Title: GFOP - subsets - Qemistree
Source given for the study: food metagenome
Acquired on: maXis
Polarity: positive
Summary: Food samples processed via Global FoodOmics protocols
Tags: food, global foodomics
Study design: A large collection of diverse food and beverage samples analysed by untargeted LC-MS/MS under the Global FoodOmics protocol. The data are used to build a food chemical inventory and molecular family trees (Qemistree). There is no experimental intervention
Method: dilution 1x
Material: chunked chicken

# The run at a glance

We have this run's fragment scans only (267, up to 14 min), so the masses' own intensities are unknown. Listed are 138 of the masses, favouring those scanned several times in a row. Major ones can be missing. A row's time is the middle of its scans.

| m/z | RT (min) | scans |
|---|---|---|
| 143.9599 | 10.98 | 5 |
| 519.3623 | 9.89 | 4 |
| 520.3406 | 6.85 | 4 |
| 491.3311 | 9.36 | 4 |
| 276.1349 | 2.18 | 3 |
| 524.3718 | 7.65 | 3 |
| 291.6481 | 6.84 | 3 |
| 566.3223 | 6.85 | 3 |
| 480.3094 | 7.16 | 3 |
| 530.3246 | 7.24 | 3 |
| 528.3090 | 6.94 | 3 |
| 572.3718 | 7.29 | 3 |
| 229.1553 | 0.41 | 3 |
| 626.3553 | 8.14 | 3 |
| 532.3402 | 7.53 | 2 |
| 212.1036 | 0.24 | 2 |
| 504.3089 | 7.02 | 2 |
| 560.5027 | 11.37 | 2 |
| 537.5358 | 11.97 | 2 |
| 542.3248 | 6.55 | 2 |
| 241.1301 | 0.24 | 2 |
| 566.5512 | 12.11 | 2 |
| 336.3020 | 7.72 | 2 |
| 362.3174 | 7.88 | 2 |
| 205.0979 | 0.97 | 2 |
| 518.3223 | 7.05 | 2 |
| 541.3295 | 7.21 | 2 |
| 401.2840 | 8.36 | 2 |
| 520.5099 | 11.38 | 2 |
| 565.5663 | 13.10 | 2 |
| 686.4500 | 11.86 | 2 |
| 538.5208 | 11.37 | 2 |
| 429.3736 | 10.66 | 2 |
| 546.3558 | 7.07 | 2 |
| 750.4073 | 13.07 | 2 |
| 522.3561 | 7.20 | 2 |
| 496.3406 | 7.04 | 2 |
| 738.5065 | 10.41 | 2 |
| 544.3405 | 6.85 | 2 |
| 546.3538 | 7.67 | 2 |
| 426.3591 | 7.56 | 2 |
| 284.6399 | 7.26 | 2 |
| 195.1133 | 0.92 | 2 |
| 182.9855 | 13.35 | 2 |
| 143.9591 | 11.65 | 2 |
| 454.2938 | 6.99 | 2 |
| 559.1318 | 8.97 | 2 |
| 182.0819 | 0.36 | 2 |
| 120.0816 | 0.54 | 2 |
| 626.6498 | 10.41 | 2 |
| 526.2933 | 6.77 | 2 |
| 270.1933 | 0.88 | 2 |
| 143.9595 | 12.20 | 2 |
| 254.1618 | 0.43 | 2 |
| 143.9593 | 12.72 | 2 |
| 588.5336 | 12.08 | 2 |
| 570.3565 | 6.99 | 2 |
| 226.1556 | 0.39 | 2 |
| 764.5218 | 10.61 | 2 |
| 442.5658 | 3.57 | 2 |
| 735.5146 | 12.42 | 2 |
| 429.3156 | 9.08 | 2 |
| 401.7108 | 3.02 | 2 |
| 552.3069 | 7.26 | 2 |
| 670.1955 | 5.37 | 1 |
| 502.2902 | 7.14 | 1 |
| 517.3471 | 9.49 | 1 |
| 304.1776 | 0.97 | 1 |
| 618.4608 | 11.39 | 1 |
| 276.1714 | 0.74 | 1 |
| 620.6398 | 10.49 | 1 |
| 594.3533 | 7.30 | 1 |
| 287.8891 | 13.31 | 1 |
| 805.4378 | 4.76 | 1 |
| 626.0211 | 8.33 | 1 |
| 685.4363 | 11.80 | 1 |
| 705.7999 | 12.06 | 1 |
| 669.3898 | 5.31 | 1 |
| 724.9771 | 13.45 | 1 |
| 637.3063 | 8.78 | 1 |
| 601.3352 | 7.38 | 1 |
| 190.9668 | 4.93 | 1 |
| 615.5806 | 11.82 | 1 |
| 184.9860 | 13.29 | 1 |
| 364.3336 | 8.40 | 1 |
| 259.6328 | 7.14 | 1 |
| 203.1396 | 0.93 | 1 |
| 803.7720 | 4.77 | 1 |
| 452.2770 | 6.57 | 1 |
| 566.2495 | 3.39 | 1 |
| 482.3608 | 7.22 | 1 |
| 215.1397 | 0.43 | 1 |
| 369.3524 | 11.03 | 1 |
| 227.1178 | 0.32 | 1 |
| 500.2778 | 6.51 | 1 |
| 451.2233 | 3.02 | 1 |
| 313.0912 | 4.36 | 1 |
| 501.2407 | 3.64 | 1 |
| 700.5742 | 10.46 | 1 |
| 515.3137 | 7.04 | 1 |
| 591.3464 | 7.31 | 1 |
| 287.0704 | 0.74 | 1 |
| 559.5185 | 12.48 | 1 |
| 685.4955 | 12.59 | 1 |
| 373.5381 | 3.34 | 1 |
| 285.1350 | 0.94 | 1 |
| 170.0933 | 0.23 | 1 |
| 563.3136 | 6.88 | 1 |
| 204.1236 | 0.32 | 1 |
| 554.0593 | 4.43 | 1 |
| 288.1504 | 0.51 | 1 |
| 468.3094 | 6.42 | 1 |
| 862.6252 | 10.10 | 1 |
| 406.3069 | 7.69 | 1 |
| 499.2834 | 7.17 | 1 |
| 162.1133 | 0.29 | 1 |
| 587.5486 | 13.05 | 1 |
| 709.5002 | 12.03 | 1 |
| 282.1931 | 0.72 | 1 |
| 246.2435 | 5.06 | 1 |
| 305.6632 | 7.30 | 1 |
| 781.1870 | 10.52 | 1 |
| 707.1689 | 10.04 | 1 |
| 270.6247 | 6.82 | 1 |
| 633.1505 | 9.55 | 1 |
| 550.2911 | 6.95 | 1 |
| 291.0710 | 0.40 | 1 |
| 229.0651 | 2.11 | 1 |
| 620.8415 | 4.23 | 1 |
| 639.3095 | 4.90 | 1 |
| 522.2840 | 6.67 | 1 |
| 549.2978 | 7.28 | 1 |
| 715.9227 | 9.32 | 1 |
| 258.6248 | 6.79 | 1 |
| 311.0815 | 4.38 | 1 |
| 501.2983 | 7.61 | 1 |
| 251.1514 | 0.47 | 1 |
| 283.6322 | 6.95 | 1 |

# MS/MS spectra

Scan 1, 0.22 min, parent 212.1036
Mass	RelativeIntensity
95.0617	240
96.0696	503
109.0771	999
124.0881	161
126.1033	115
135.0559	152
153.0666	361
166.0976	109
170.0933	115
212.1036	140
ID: [M+H]+ of C9H13N3O3, probably N-Acetyl-3-methylhistidine, CC(=O)NC(Cc1cncn1C)C(=O)O. (p = 0.78). Likely class: Carboxylic acids and derivatives.
Peak formulas, by exact mass: 95.0617 = C5H7N2+ | 109.0771 = C6H9N2+ | 124.0881 = C6H10N3+ (loss of C3H4O3) | 126.1033 = C6H12N3+ (loss of C3H2O3) | 135.0559 = C7H7N2O+ (loss of C2H7NO2) | 153.0666 = C7H9N2O2+ (loss of C2H5NO) | 166.0976 = C8H12N3O+ (loss of CH2O2) | 170.0933 = C7H12N3O2+ (loss of C2H2O) | 212.1036 = C9H14N3O3+ precursor
Structure candidates for C9H13N3O3 [M+H]+, most likely first: N-Acetyl-3-methylhistidine, CC(=O)NC(Cc1cncn1C)C(=O)O 78% | N-Acetyl-1-methyl-histidine, CC(=O)NC(Cc1cn(C)cn1)C(=O)O 3% | none of these 19%

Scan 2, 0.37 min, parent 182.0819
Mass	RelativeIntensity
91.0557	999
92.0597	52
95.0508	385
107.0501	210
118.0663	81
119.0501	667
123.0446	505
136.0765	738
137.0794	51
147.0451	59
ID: C9H11NO3, seen as [M+H]+. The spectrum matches Tyrosine, NC(Cc1ccc(O)cc1)C(=O)O (MSI level 2). (Organic acids and derivatives / Carboxylic acids and derivatives).
Peak formulas, by exact mass: 91.0557 = C7H7+ benzyl/tropylium | 107.0501 = C7H7O+ hydroxybenzyl | 118.0663 = C8H8N+ (loss of CH2O2 + H2O) | 119.0501 = C8H7O+ (loss of CH5NO2) | 123.0446 = C7H7O2+ (loss of C2H5NO) | 136.0765 = C8H10NO+ tyrosine immonium | 147.0451 = C9H7O2+ (loss of H2O + NH3)

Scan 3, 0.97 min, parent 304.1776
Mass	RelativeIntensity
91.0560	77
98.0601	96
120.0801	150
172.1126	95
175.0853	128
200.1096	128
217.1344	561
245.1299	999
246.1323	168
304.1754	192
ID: [M+H]+ of C15H21N5O2; probably N=C(N)NCCCC1NC(=O)C(Cc2ccccc2)NC1=O or a near isomer. (p = 0.70). Likely class: Carboxylic acids and derivatives. A better scan would help confirm this.
Peak formulas, by exact mass: 98.0601 = C5H8NO+ | 172.1126 = C12H14N+ | 217.1344 = C13H17N2O+ (loss of C2H5N3O) | 245.1299 = C14H17N2O2+ (loss of CH5N3) | 304.1754 = C15H22N5O2+ precursor

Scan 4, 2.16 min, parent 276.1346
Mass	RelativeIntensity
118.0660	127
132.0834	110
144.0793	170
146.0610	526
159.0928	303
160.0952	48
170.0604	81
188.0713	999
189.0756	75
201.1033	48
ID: [M+H]+ of C14H17N3O3; probably Alanyl-tryptophan, CC(N)C(=O)NC(Cc1c[nH]c2ccccc12)C(=O)O or a near isomer. (p = 0.71). Likely class: Carboxylic acids and derivatives.
Peak formulas, by exact mass: 118.0660 = C8H8N+ | 146.0610 = C9H8NO+ | 159.0928 = C10H11N2+ | 170.0604 = C11H8NO+ | 188.0713 = C11H10NO2+ (loss of C3H8N2O) | 201.1033 = C12H13N2O+ (loss of C2H5NO2)

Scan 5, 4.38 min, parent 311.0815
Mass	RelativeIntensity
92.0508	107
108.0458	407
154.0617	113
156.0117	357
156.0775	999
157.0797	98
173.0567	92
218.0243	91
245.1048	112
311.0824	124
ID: [M+H]+ of C12H14N4O4S, probably Sulfadimethoxine, COc1cc(NS(=O)(=O)c2ccc(N)cc2)nc(OC)n1. (p = 0.78). Likely class: Benzene and substituted derivatives.
Peak formulas, by exact mass: 92.0508 = C6H6N+ | 108.0458 = C6H6NO+ | 154.0617 = C6H8N3O2+ | 156.0117 = C6H6NO2S+ | 156.0775 = C6H10N3O2+ | 173.0567 = C6H9N2O4+ | 218.0243 = C6H8N3O4S+ (loss of C6H7N) | 245.1048 = C12H13N4O2+ (loss of H2O2S) | 311.0824 = C12H15N4O4S+ precursor
Structure candidates for C12H14N4O4S [M+H]+, most likely first: Sulfadimethoxine, COc1cc(NS(=O)(=O)c2ccc(N)cc2)nc(OC)n1 78% | sulphamoprine, COc1cc(OC)nc(NS(=O)(=O)c2ccc(N)cc2)n1 9% | Sulfadoxine, COc1ncnc(NS(=O)(=O)c2ccc(N)cc2)c1OC 5% | none of these 8%

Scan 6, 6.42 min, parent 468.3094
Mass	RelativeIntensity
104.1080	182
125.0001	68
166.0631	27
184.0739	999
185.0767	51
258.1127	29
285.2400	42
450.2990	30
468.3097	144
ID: Level 3: LPC 14:0 | C22H46NO7P | [M+H]+.
Peak formulas, by exact mass: 104.1080 = C5H14NO+ | 125.0001 = C2H6O4P+ | 184.0739 = C5H15NO4P+ | 468.3097 = C22H47NO7P+ precursor

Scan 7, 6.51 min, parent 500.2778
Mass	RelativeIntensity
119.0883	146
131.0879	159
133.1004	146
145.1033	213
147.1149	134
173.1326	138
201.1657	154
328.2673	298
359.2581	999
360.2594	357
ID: Fragments are those of a lysophosphatidylethanolamine. Mass fits LPE 20:5, C25H42NO7P, as [M+H]+. The chain is known only by its carbons and double bonds.
Peak formulas, by exact mass: 173.1326 = C13H17+ | 201.1657 = C15H21+

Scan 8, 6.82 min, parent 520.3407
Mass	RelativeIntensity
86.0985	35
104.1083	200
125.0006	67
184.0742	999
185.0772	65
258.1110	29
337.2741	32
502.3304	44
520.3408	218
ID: [M+H]+ of LPC 18:2, C26H50NO7P (rule-based lipid annotation).
Peak formulas, by exact mass: 104.1083 = C5H14NO+ | 125.0006 = C2H6O4P+ | 184.0742 = C5H15NO4P+ | 520.3408 = C26H51NO7P+ precursor

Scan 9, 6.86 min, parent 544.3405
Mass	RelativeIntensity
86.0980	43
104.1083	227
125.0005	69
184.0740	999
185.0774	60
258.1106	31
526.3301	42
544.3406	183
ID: lysophosphatidylcholine; LPC 20:4; C28H50NO7P; [M+H]+. Double-bond position and branching are not determined.
Peak formulas, by exact mass: 104.1083 = C5H14NO+ | 125.0005 = C2H6O4P+ | 184.0740 = C5H15NO4P+ | 544.3406 = C28H51NO7P+ precursor

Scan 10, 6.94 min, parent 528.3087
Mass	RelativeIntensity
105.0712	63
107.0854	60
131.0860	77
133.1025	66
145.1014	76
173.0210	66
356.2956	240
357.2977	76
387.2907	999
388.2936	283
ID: Level 3: LPE 22:5 | C27H46NO7P | [M+H]+. The chain is known only by its carbons and double bonds.
Peak formulas, by exact mass: 105.0712 = C8H9+ | 107.0854 = C8H11+ | 131.0860 = C10H11+ | 133.1025 = C10H13+ | 145.1014 = C11H13+ | 387.2907 = C25H39O3+

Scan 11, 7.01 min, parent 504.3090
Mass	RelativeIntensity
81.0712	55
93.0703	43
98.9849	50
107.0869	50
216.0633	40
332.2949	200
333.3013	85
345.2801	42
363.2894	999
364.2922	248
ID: Level 3: LPE 20:3 | C25H46NO7P | [M+H]+. The chain is known only by its carbons and double bonds.
Peak formulas, by exact mass: 81.0712 = C6H9+ | 93.0703 = C7H9+ | 98.9849 = H4O4P+ | 107.0869 = C8H11+ | 333.3013 = C19H41O4+ | 345.2801 = C23H37O2+

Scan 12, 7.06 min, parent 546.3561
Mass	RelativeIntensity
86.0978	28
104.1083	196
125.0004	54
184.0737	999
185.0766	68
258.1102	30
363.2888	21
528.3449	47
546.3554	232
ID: Lipid: LPC 20:3 (C28H52NO7P, [M+H]+). The chain is known only by its carbons and double bonds.
Peak formulas, by exact mass: 104.1083 = C5H14NO+ | 125.0004 = C2H6O4P+ | 184.0737 = C5H15NO4P+ | 546.3554 = C28H53NO7P+ precursor

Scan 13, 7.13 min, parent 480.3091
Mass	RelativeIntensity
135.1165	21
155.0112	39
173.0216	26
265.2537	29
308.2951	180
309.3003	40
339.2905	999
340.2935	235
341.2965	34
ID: [M+H]+ of LPE 18:1, C23H46NO7P (rule-based lipid annotation). Double-bond position and branching are not determined.
Peak formulas, by exact mass: 339.2905 = C21H39O3+

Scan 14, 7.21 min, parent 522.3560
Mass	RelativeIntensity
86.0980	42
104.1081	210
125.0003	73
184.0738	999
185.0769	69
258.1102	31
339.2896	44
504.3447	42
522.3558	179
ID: Fragments are those of a lysophosphatidylcholine. Mass fits LPC 18:1, C26H52NO7P, as [M+H]+.
Peak formulas, by exact mass: 104.1081 = C5H14NO+ | 125.0003 = C2H6O4P+ | 184.0738 = C5H15NO4P+ | 522.3558 = C26H53NO7P+ precursor

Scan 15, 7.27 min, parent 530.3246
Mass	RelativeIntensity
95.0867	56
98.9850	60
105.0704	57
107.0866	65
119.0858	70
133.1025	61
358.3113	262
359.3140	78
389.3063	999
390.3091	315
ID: [M+H]+ of LPE 22:4, C27H48NO7P (rule-based lipid annotation).
Peak formulas, by exact mass: 95.0867 = C7H11+ | 98.9850 = H4O4P+ | 105.0704 = C8H9+ | 107.0866 = C8H11+ | 119.0858 = C9H11+ | 133.1025 = C10H13+ | 358.3113 = C24H40NO+ | 389.3063 = C25H41O3+

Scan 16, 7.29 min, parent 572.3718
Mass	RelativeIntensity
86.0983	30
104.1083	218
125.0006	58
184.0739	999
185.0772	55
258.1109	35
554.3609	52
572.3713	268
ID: Lipid: LPC 22:4 (C30H54NO7P, [M+H]+). Double-bond position and branching are not determined.
Peak formulas, by exact mass: 104.1083 = C5H14NO+ | 125.0006 = C2H6O4P+ | 184.0739 = C5H15NO4P+ | 572.3713 = C30H55NO7P+ precursor

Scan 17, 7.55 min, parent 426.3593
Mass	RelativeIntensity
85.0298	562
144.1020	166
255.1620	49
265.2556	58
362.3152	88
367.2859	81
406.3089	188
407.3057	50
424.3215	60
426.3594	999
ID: Fragments are those of a acylcarnitine. Mass fits CAR 18:1, C25H47NO4, as [M+H]+.
Peak formulas, by exact mass: 85.0298 = C4H5O2+ | 144.1020 = C7H14NO2+ | 367.2859 = C22H39O4+ (loss of C3H9N) | 426.3594 = C25H48NO4+ precursor

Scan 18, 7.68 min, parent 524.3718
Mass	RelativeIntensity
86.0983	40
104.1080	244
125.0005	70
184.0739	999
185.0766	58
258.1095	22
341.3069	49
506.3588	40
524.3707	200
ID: Level 3: LPC 18:0 | C26H54NO7P | [M+H]+. Branching and the place of the chain on the backbone are not determined.
Peak formulas, by exact mass: 104.1080 = C5H14NO+ | 125.0005 = C2H6O4P+ | 184.0739 = C5H15NO4P+ | 341.3069 = C21H41O3+ | 524.3707 = C26H55NO7P+ precursor

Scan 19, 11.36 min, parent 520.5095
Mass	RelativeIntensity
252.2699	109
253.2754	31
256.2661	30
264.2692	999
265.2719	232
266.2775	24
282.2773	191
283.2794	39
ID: [M+H-H2O]+ of Cer 18:1;O2/16:0, C34H67NO3 (rule-based lipid annotation). Double-bond positions are not determined.
Peak formulas, by exact mass: 252.2699 = C17H34N+

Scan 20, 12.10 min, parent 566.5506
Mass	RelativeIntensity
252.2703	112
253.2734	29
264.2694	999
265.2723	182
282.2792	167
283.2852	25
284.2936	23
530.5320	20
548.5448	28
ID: ceramide; Cer 18:1;O2/18:0; C36H71NO3; [M+H]+. Double-bond positions are not determined.
Peak formulas, by exact mass: 252.2703 = C17H34N+ | 264.2694 = C18H34N+

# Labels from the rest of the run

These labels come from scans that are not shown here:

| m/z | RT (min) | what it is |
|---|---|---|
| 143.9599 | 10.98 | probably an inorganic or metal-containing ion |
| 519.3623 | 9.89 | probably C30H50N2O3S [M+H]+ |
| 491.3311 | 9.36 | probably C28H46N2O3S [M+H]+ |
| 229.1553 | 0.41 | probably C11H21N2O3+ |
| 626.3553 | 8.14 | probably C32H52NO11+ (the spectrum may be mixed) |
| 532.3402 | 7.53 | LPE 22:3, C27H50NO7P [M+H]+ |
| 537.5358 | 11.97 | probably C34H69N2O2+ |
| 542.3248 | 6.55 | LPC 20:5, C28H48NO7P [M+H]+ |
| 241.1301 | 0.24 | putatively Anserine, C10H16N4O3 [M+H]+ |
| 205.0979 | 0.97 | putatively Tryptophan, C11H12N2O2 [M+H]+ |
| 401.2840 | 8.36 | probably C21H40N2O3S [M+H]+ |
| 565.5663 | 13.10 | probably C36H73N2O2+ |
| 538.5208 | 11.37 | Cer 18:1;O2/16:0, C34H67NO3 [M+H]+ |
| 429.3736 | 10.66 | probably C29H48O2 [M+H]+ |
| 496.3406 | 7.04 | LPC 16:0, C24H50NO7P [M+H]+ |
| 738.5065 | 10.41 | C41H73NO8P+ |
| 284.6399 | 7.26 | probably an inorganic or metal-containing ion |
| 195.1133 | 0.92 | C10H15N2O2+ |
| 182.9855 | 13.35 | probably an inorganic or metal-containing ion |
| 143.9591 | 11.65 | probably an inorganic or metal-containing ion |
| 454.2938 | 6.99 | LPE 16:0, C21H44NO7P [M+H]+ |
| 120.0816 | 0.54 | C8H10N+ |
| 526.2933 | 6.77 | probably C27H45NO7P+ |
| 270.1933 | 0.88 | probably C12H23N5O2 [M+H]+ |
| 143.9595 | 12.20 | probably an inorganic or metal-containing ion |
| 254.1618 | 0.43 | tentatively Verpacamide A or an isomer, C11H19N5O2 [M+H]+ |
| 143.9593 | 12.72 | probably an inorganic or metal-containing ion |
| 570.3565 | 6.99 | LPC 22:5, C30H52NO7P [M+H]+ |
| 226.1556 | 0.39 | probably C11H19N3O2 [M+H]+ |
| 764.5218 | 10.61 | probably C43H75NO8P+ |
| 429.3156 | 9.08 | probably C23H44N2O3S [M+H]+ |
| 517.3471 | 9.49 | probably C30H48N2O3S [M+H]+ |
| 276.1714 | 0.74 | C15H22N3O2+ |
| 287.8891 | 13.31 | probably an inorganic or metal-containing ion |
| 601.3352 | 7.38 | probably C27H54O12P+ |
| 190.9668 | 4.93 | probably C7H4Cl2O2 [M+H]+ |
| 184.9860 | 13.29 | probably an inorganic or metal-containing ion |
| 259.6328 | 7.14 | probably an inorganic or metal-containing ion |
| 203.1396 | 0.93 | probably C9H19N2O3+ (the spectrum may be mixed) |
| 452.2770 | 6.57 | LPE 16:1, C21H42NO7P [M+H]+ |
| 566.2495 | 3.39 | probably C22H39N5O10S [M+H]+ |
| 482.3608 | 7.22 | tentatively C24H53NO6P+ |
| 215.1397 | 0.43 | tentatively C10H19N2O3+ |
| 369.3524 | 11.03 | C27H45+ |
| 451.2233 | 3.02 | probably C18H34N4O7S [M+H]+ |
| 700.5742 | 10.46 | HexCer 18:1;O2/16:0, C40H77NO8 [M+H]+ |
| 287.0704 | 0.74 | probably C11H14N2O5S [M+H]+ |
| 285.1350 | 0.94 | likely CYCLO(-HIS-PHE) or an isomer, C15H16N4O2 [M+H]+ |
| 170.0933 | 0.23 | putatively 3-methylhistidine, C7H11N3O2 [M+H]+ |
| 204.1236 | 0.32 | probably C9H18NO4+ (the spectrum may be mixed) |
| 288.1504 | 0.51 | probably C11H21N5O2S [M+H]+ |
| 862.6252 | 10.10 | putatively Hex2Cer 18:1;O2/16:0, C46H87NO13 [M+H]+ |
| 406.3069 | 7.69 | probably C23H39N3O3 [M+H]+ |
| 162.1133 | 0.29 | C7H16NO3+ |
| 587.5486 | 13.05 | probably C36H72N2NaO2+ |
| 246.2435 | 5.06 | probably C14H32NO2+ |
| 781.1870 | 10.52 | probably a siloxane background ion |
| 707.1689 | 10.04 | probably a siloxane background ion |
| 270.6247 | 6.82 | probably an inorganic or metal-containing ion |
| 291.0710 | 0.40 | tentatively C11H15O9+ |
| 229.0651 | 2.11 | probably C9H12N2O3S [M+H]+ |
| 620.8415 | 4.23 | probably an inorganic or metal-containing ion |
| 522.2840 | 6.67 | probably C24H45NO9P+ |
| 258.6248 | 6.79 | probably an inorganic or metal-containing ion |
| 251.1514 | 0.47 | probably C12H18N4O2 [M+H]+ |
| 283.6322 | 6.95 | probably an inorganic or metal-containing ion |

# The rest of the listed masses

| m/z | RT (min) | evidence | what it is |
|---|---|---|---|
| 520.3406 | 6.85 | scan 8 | LPC 18:2, C26H50NO7P [M+H]+ |
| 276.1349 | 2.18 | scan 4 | likely Alanyl-tryptophan or an isomer, C14H17N3O3 [M+H]+ |
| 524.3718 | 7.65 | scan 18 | LPC 18:0, C26H54NO7P [M+H]+ |
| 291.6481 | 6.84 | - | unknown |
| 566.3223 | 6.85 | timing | probably [M+Na]+ of the molecule that gives 544.3405 (LPC 20:4) |
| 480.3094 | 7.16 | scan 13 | LPE 18:1, C23H46NO7P [M+H]+ |
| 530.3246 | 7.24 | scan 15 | LPE 22:4, C27H48NO7P [M+H]+ |
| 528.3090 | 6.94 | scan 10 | LPE 22:5, C27H46NO7P [M+H]+ |
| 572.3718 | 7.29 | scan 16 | LPC 22:4, C30H54NO7P [M+H]+ |
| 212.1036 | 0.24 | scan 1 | likely N-Acetyl-3-methylhistidine, C9H13N3O3 [M+H]+ |
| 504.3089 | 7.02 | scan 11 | LPE 20:3, C25H46NO7P [M+H]+ |
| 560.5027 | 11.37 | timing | probably [M+Na]+ of the molecule that gives 538.5208 (Cer 18:1;O2/16:0) |
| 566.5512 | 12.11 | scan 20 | Cer 18:1;O2/18:0, C36H71NO3 [M+H]+ |
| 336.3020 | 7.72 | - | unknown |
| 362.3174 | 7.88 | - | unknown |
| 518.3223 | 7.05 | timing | probably [M+Na]+ of the molecule that gives 496.3406 (LPC 16:0) |
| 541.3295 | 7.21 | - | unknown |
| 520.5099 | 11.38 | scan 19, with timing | probably [M+H-H2O]+ of the molecule that gives 538.5208 (Cer 18:1;O2/16:0) |
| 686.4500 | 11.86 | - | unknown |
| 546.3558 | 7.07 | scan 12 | LPC 20:3, C28H52NO7P [M+H]+ |
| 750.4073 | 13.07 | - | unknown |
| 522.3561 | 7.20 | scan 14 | LPC 18:1, C26H52NO7P [M+H]+ |
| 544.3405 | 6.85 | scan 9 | LPC 20:4, C28H50NO7P [M+H]+ |
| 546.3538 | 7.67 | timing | probably [M+Na]+ of the molecule that gives 524.3718 (LPC 18:0) |
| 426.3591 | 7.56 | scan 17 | CAR 18:1, C25H47NO4 [M+H]+ |
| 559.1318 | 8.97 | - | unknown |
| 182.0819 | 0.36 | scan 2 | putatively Tyrosine, C9H11NO3 [M+H]+ |
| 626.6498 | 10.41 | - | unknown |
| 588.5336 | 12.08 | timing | probably [M+Na]+ of the molecule that gives 566.5512 (Cer 18:1;O2/18:0) |
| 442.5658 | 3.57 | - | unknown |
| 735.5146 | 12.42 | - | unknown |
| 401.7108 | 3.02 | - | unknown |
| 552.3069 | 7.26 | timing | probably [M+Na]+ of the molecule that gives 530.3246 (LPE 22:4) |
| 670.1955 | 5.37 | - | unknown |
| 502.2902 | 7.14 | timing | probably [M+Na]+ of the molecule that gives 480.3094 (LPE 18:1) |
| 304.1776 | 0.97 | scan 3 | likely N=C(N)NCCCC1NC(=O)C(Cc2ccccc2)NC1=O or an isomer, C15H21N5O2 [M+H]+ |
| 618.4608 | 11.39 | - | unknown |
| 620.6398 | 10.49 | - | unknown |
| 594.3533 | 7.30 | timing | probably [M+Na]+ of the molecule that gives 572.3718 (LPC 22:4) |
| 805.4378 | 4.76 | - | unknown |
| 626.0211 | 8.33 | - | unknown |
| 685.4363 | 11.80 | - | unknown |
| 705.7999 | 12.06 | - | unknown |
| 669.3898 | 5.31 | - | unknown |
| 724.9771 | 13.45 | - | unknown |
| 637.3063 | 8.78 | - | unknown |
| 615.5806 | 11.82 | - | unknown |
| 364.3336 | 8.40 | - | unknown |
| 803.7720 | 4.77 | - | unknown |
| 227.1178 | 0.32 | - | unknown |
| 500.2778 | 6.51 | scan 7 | LPE 20:5, C25H42NO7P [M+H]+ |
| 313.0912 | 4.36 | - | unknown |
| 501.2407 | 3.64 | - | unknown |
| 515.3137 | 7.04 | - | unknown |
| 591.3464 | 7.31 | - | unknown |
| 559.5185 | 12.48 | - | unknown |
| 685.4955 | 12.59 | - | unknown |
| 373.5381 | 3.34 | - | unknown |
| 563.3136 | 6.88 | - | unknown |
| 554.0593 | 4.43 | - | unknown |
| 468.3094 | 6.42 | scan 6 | LPC 14:0, C22H46NO7P [M+H]+ |
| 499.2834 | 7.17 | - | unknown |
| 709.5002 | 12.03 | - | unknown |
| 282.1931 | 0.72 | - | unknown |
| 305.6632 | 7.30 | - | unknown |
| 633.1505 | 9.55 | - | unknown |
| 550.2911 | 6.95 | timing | probably [M+Na]+ of the molecule that gives 528.3090 (LPE 22:5) |
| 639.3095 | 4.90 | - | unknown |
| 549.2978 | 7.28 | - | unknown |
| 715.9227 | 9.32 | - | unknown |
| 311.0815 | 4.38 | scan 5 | likely Sulfadimethoxine, C12H14N4O4S [M+H]+, often an added standard |
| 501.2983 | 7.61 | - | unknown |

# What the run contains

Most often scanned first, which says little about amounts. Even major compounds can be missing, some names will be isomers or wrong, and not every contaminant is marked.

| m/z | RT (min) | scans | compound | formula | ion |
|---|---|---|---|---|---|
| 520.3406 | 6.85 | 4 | LPC 18:2 | C26H50NO7P | [M+H]+ |
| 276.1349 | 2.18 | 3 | likely Alanyl-tryptophan or an isomer | C14H17N3O3 | [M+H]+ |
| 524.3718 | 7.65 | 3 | LPC 18:0 | C26H54NO7P | [M+H]+ |
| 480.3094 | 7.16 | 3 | LPE 18:1 | C23H46NO7P | [M+H]+ |
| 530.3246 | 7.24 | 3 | LPE 22:4 | C27H48NO7P | [M+H]+ |
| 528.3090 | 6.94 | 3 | LPE 22:5 | C27H46NO7P | [M+H]+ |
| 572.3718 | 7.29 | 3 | LPC 22:4 | C30H54NO7P | [M+H]+ |
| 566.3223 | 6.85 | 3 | LPC 20:4 | C28H50NO7P | probably [M+Na]+ |
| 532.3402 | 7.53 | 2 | LPE 22:3 | C27H50NO7P | [M+H]+ |
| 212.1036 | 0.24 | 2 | likely N-Acetyl-3-methylhistidine | C9H13N3O3 | [M+H]+ |
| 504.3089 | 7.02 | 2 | LPE 20:3 | C25H46NO7P | [M+H]+ |
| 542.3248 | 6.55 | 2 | LPC 20:5 | C28H48NO7P | [M+H]+ |
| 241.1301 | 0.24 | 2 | putatively Anserine | C10H16N4O3 | [M+H]+ |
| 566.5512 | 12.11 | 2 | Cer 18:1;O2/18:0 | C36H71NO3 | [M+H]+ |
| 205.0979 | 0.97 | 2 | putatively Tryptophan | C11H12N2O2 | [M+H]+ |
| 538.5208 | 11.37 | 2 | Cer 18:1;O2/16:0 | C34H67NO3 | [M+H]+ |
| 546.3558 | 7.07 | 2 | LPC 20:3 | C28H52NO7P | [M+H]+ |
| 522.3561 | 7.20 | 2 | LPC 18:1 | C26H52NO7P | [M+H]+ |
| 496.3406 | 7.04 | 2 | LPC 16:0 | C24H50NO7P | [M+H]+ |
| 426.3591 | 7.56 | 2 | CAR 18:1 | C25H47NO4 | [M+H]+ |
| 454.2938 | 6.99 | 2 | LPE 16:0 | C21H44NO7P | [M+H]+ |
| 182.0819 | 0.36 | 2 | putatively Tyrosine | C9H11NO3 | [M+H]+ |
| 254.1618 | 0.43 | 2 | tentatively Verpacamide A or an isomer | C11H19N5O2 | [M+H]+ |
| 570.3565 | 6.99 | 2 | LPC 22:5 | C30H52NO7P | [M+H]+ |
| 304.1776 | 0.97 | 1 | likely N=C(N)NCCCC1NC(=O)C(Cc2ccccc2)NC1=O or an isomer | C15H21N5O2 | [M+H]+ |
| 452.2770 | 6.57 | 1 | LPE 16:1 | C21H42NO7P | [M+H]+ |
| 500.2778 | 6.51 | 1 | LPE 20:5 | C25H42NO7P | [M+H]+ |
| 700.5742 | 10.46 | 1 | HexCer 18:1;O2/16:0 | C40H77NO8 | [M+H]+ |
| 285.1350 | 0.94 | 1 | likely CYCLO(-HIS-PHE) or an isomer | C15H16N4O2 | [M+H]+ |
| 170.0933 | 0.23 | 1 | putatively 3-methylhistidine | C7H11N3O2 | [M+H]+ |
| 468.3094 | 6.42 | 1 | LPC 14:0 | C22H46NO7P | [M+H]+ |
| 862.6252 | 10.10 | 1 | putatively Hex2Cer 18:1;O2/16:0 | C46H87NO13 | [M+H]+ |
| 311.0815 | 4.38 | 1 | likely Sulfadimethoxine, often an added standard | C12H14N4O4S | [M+H]+ |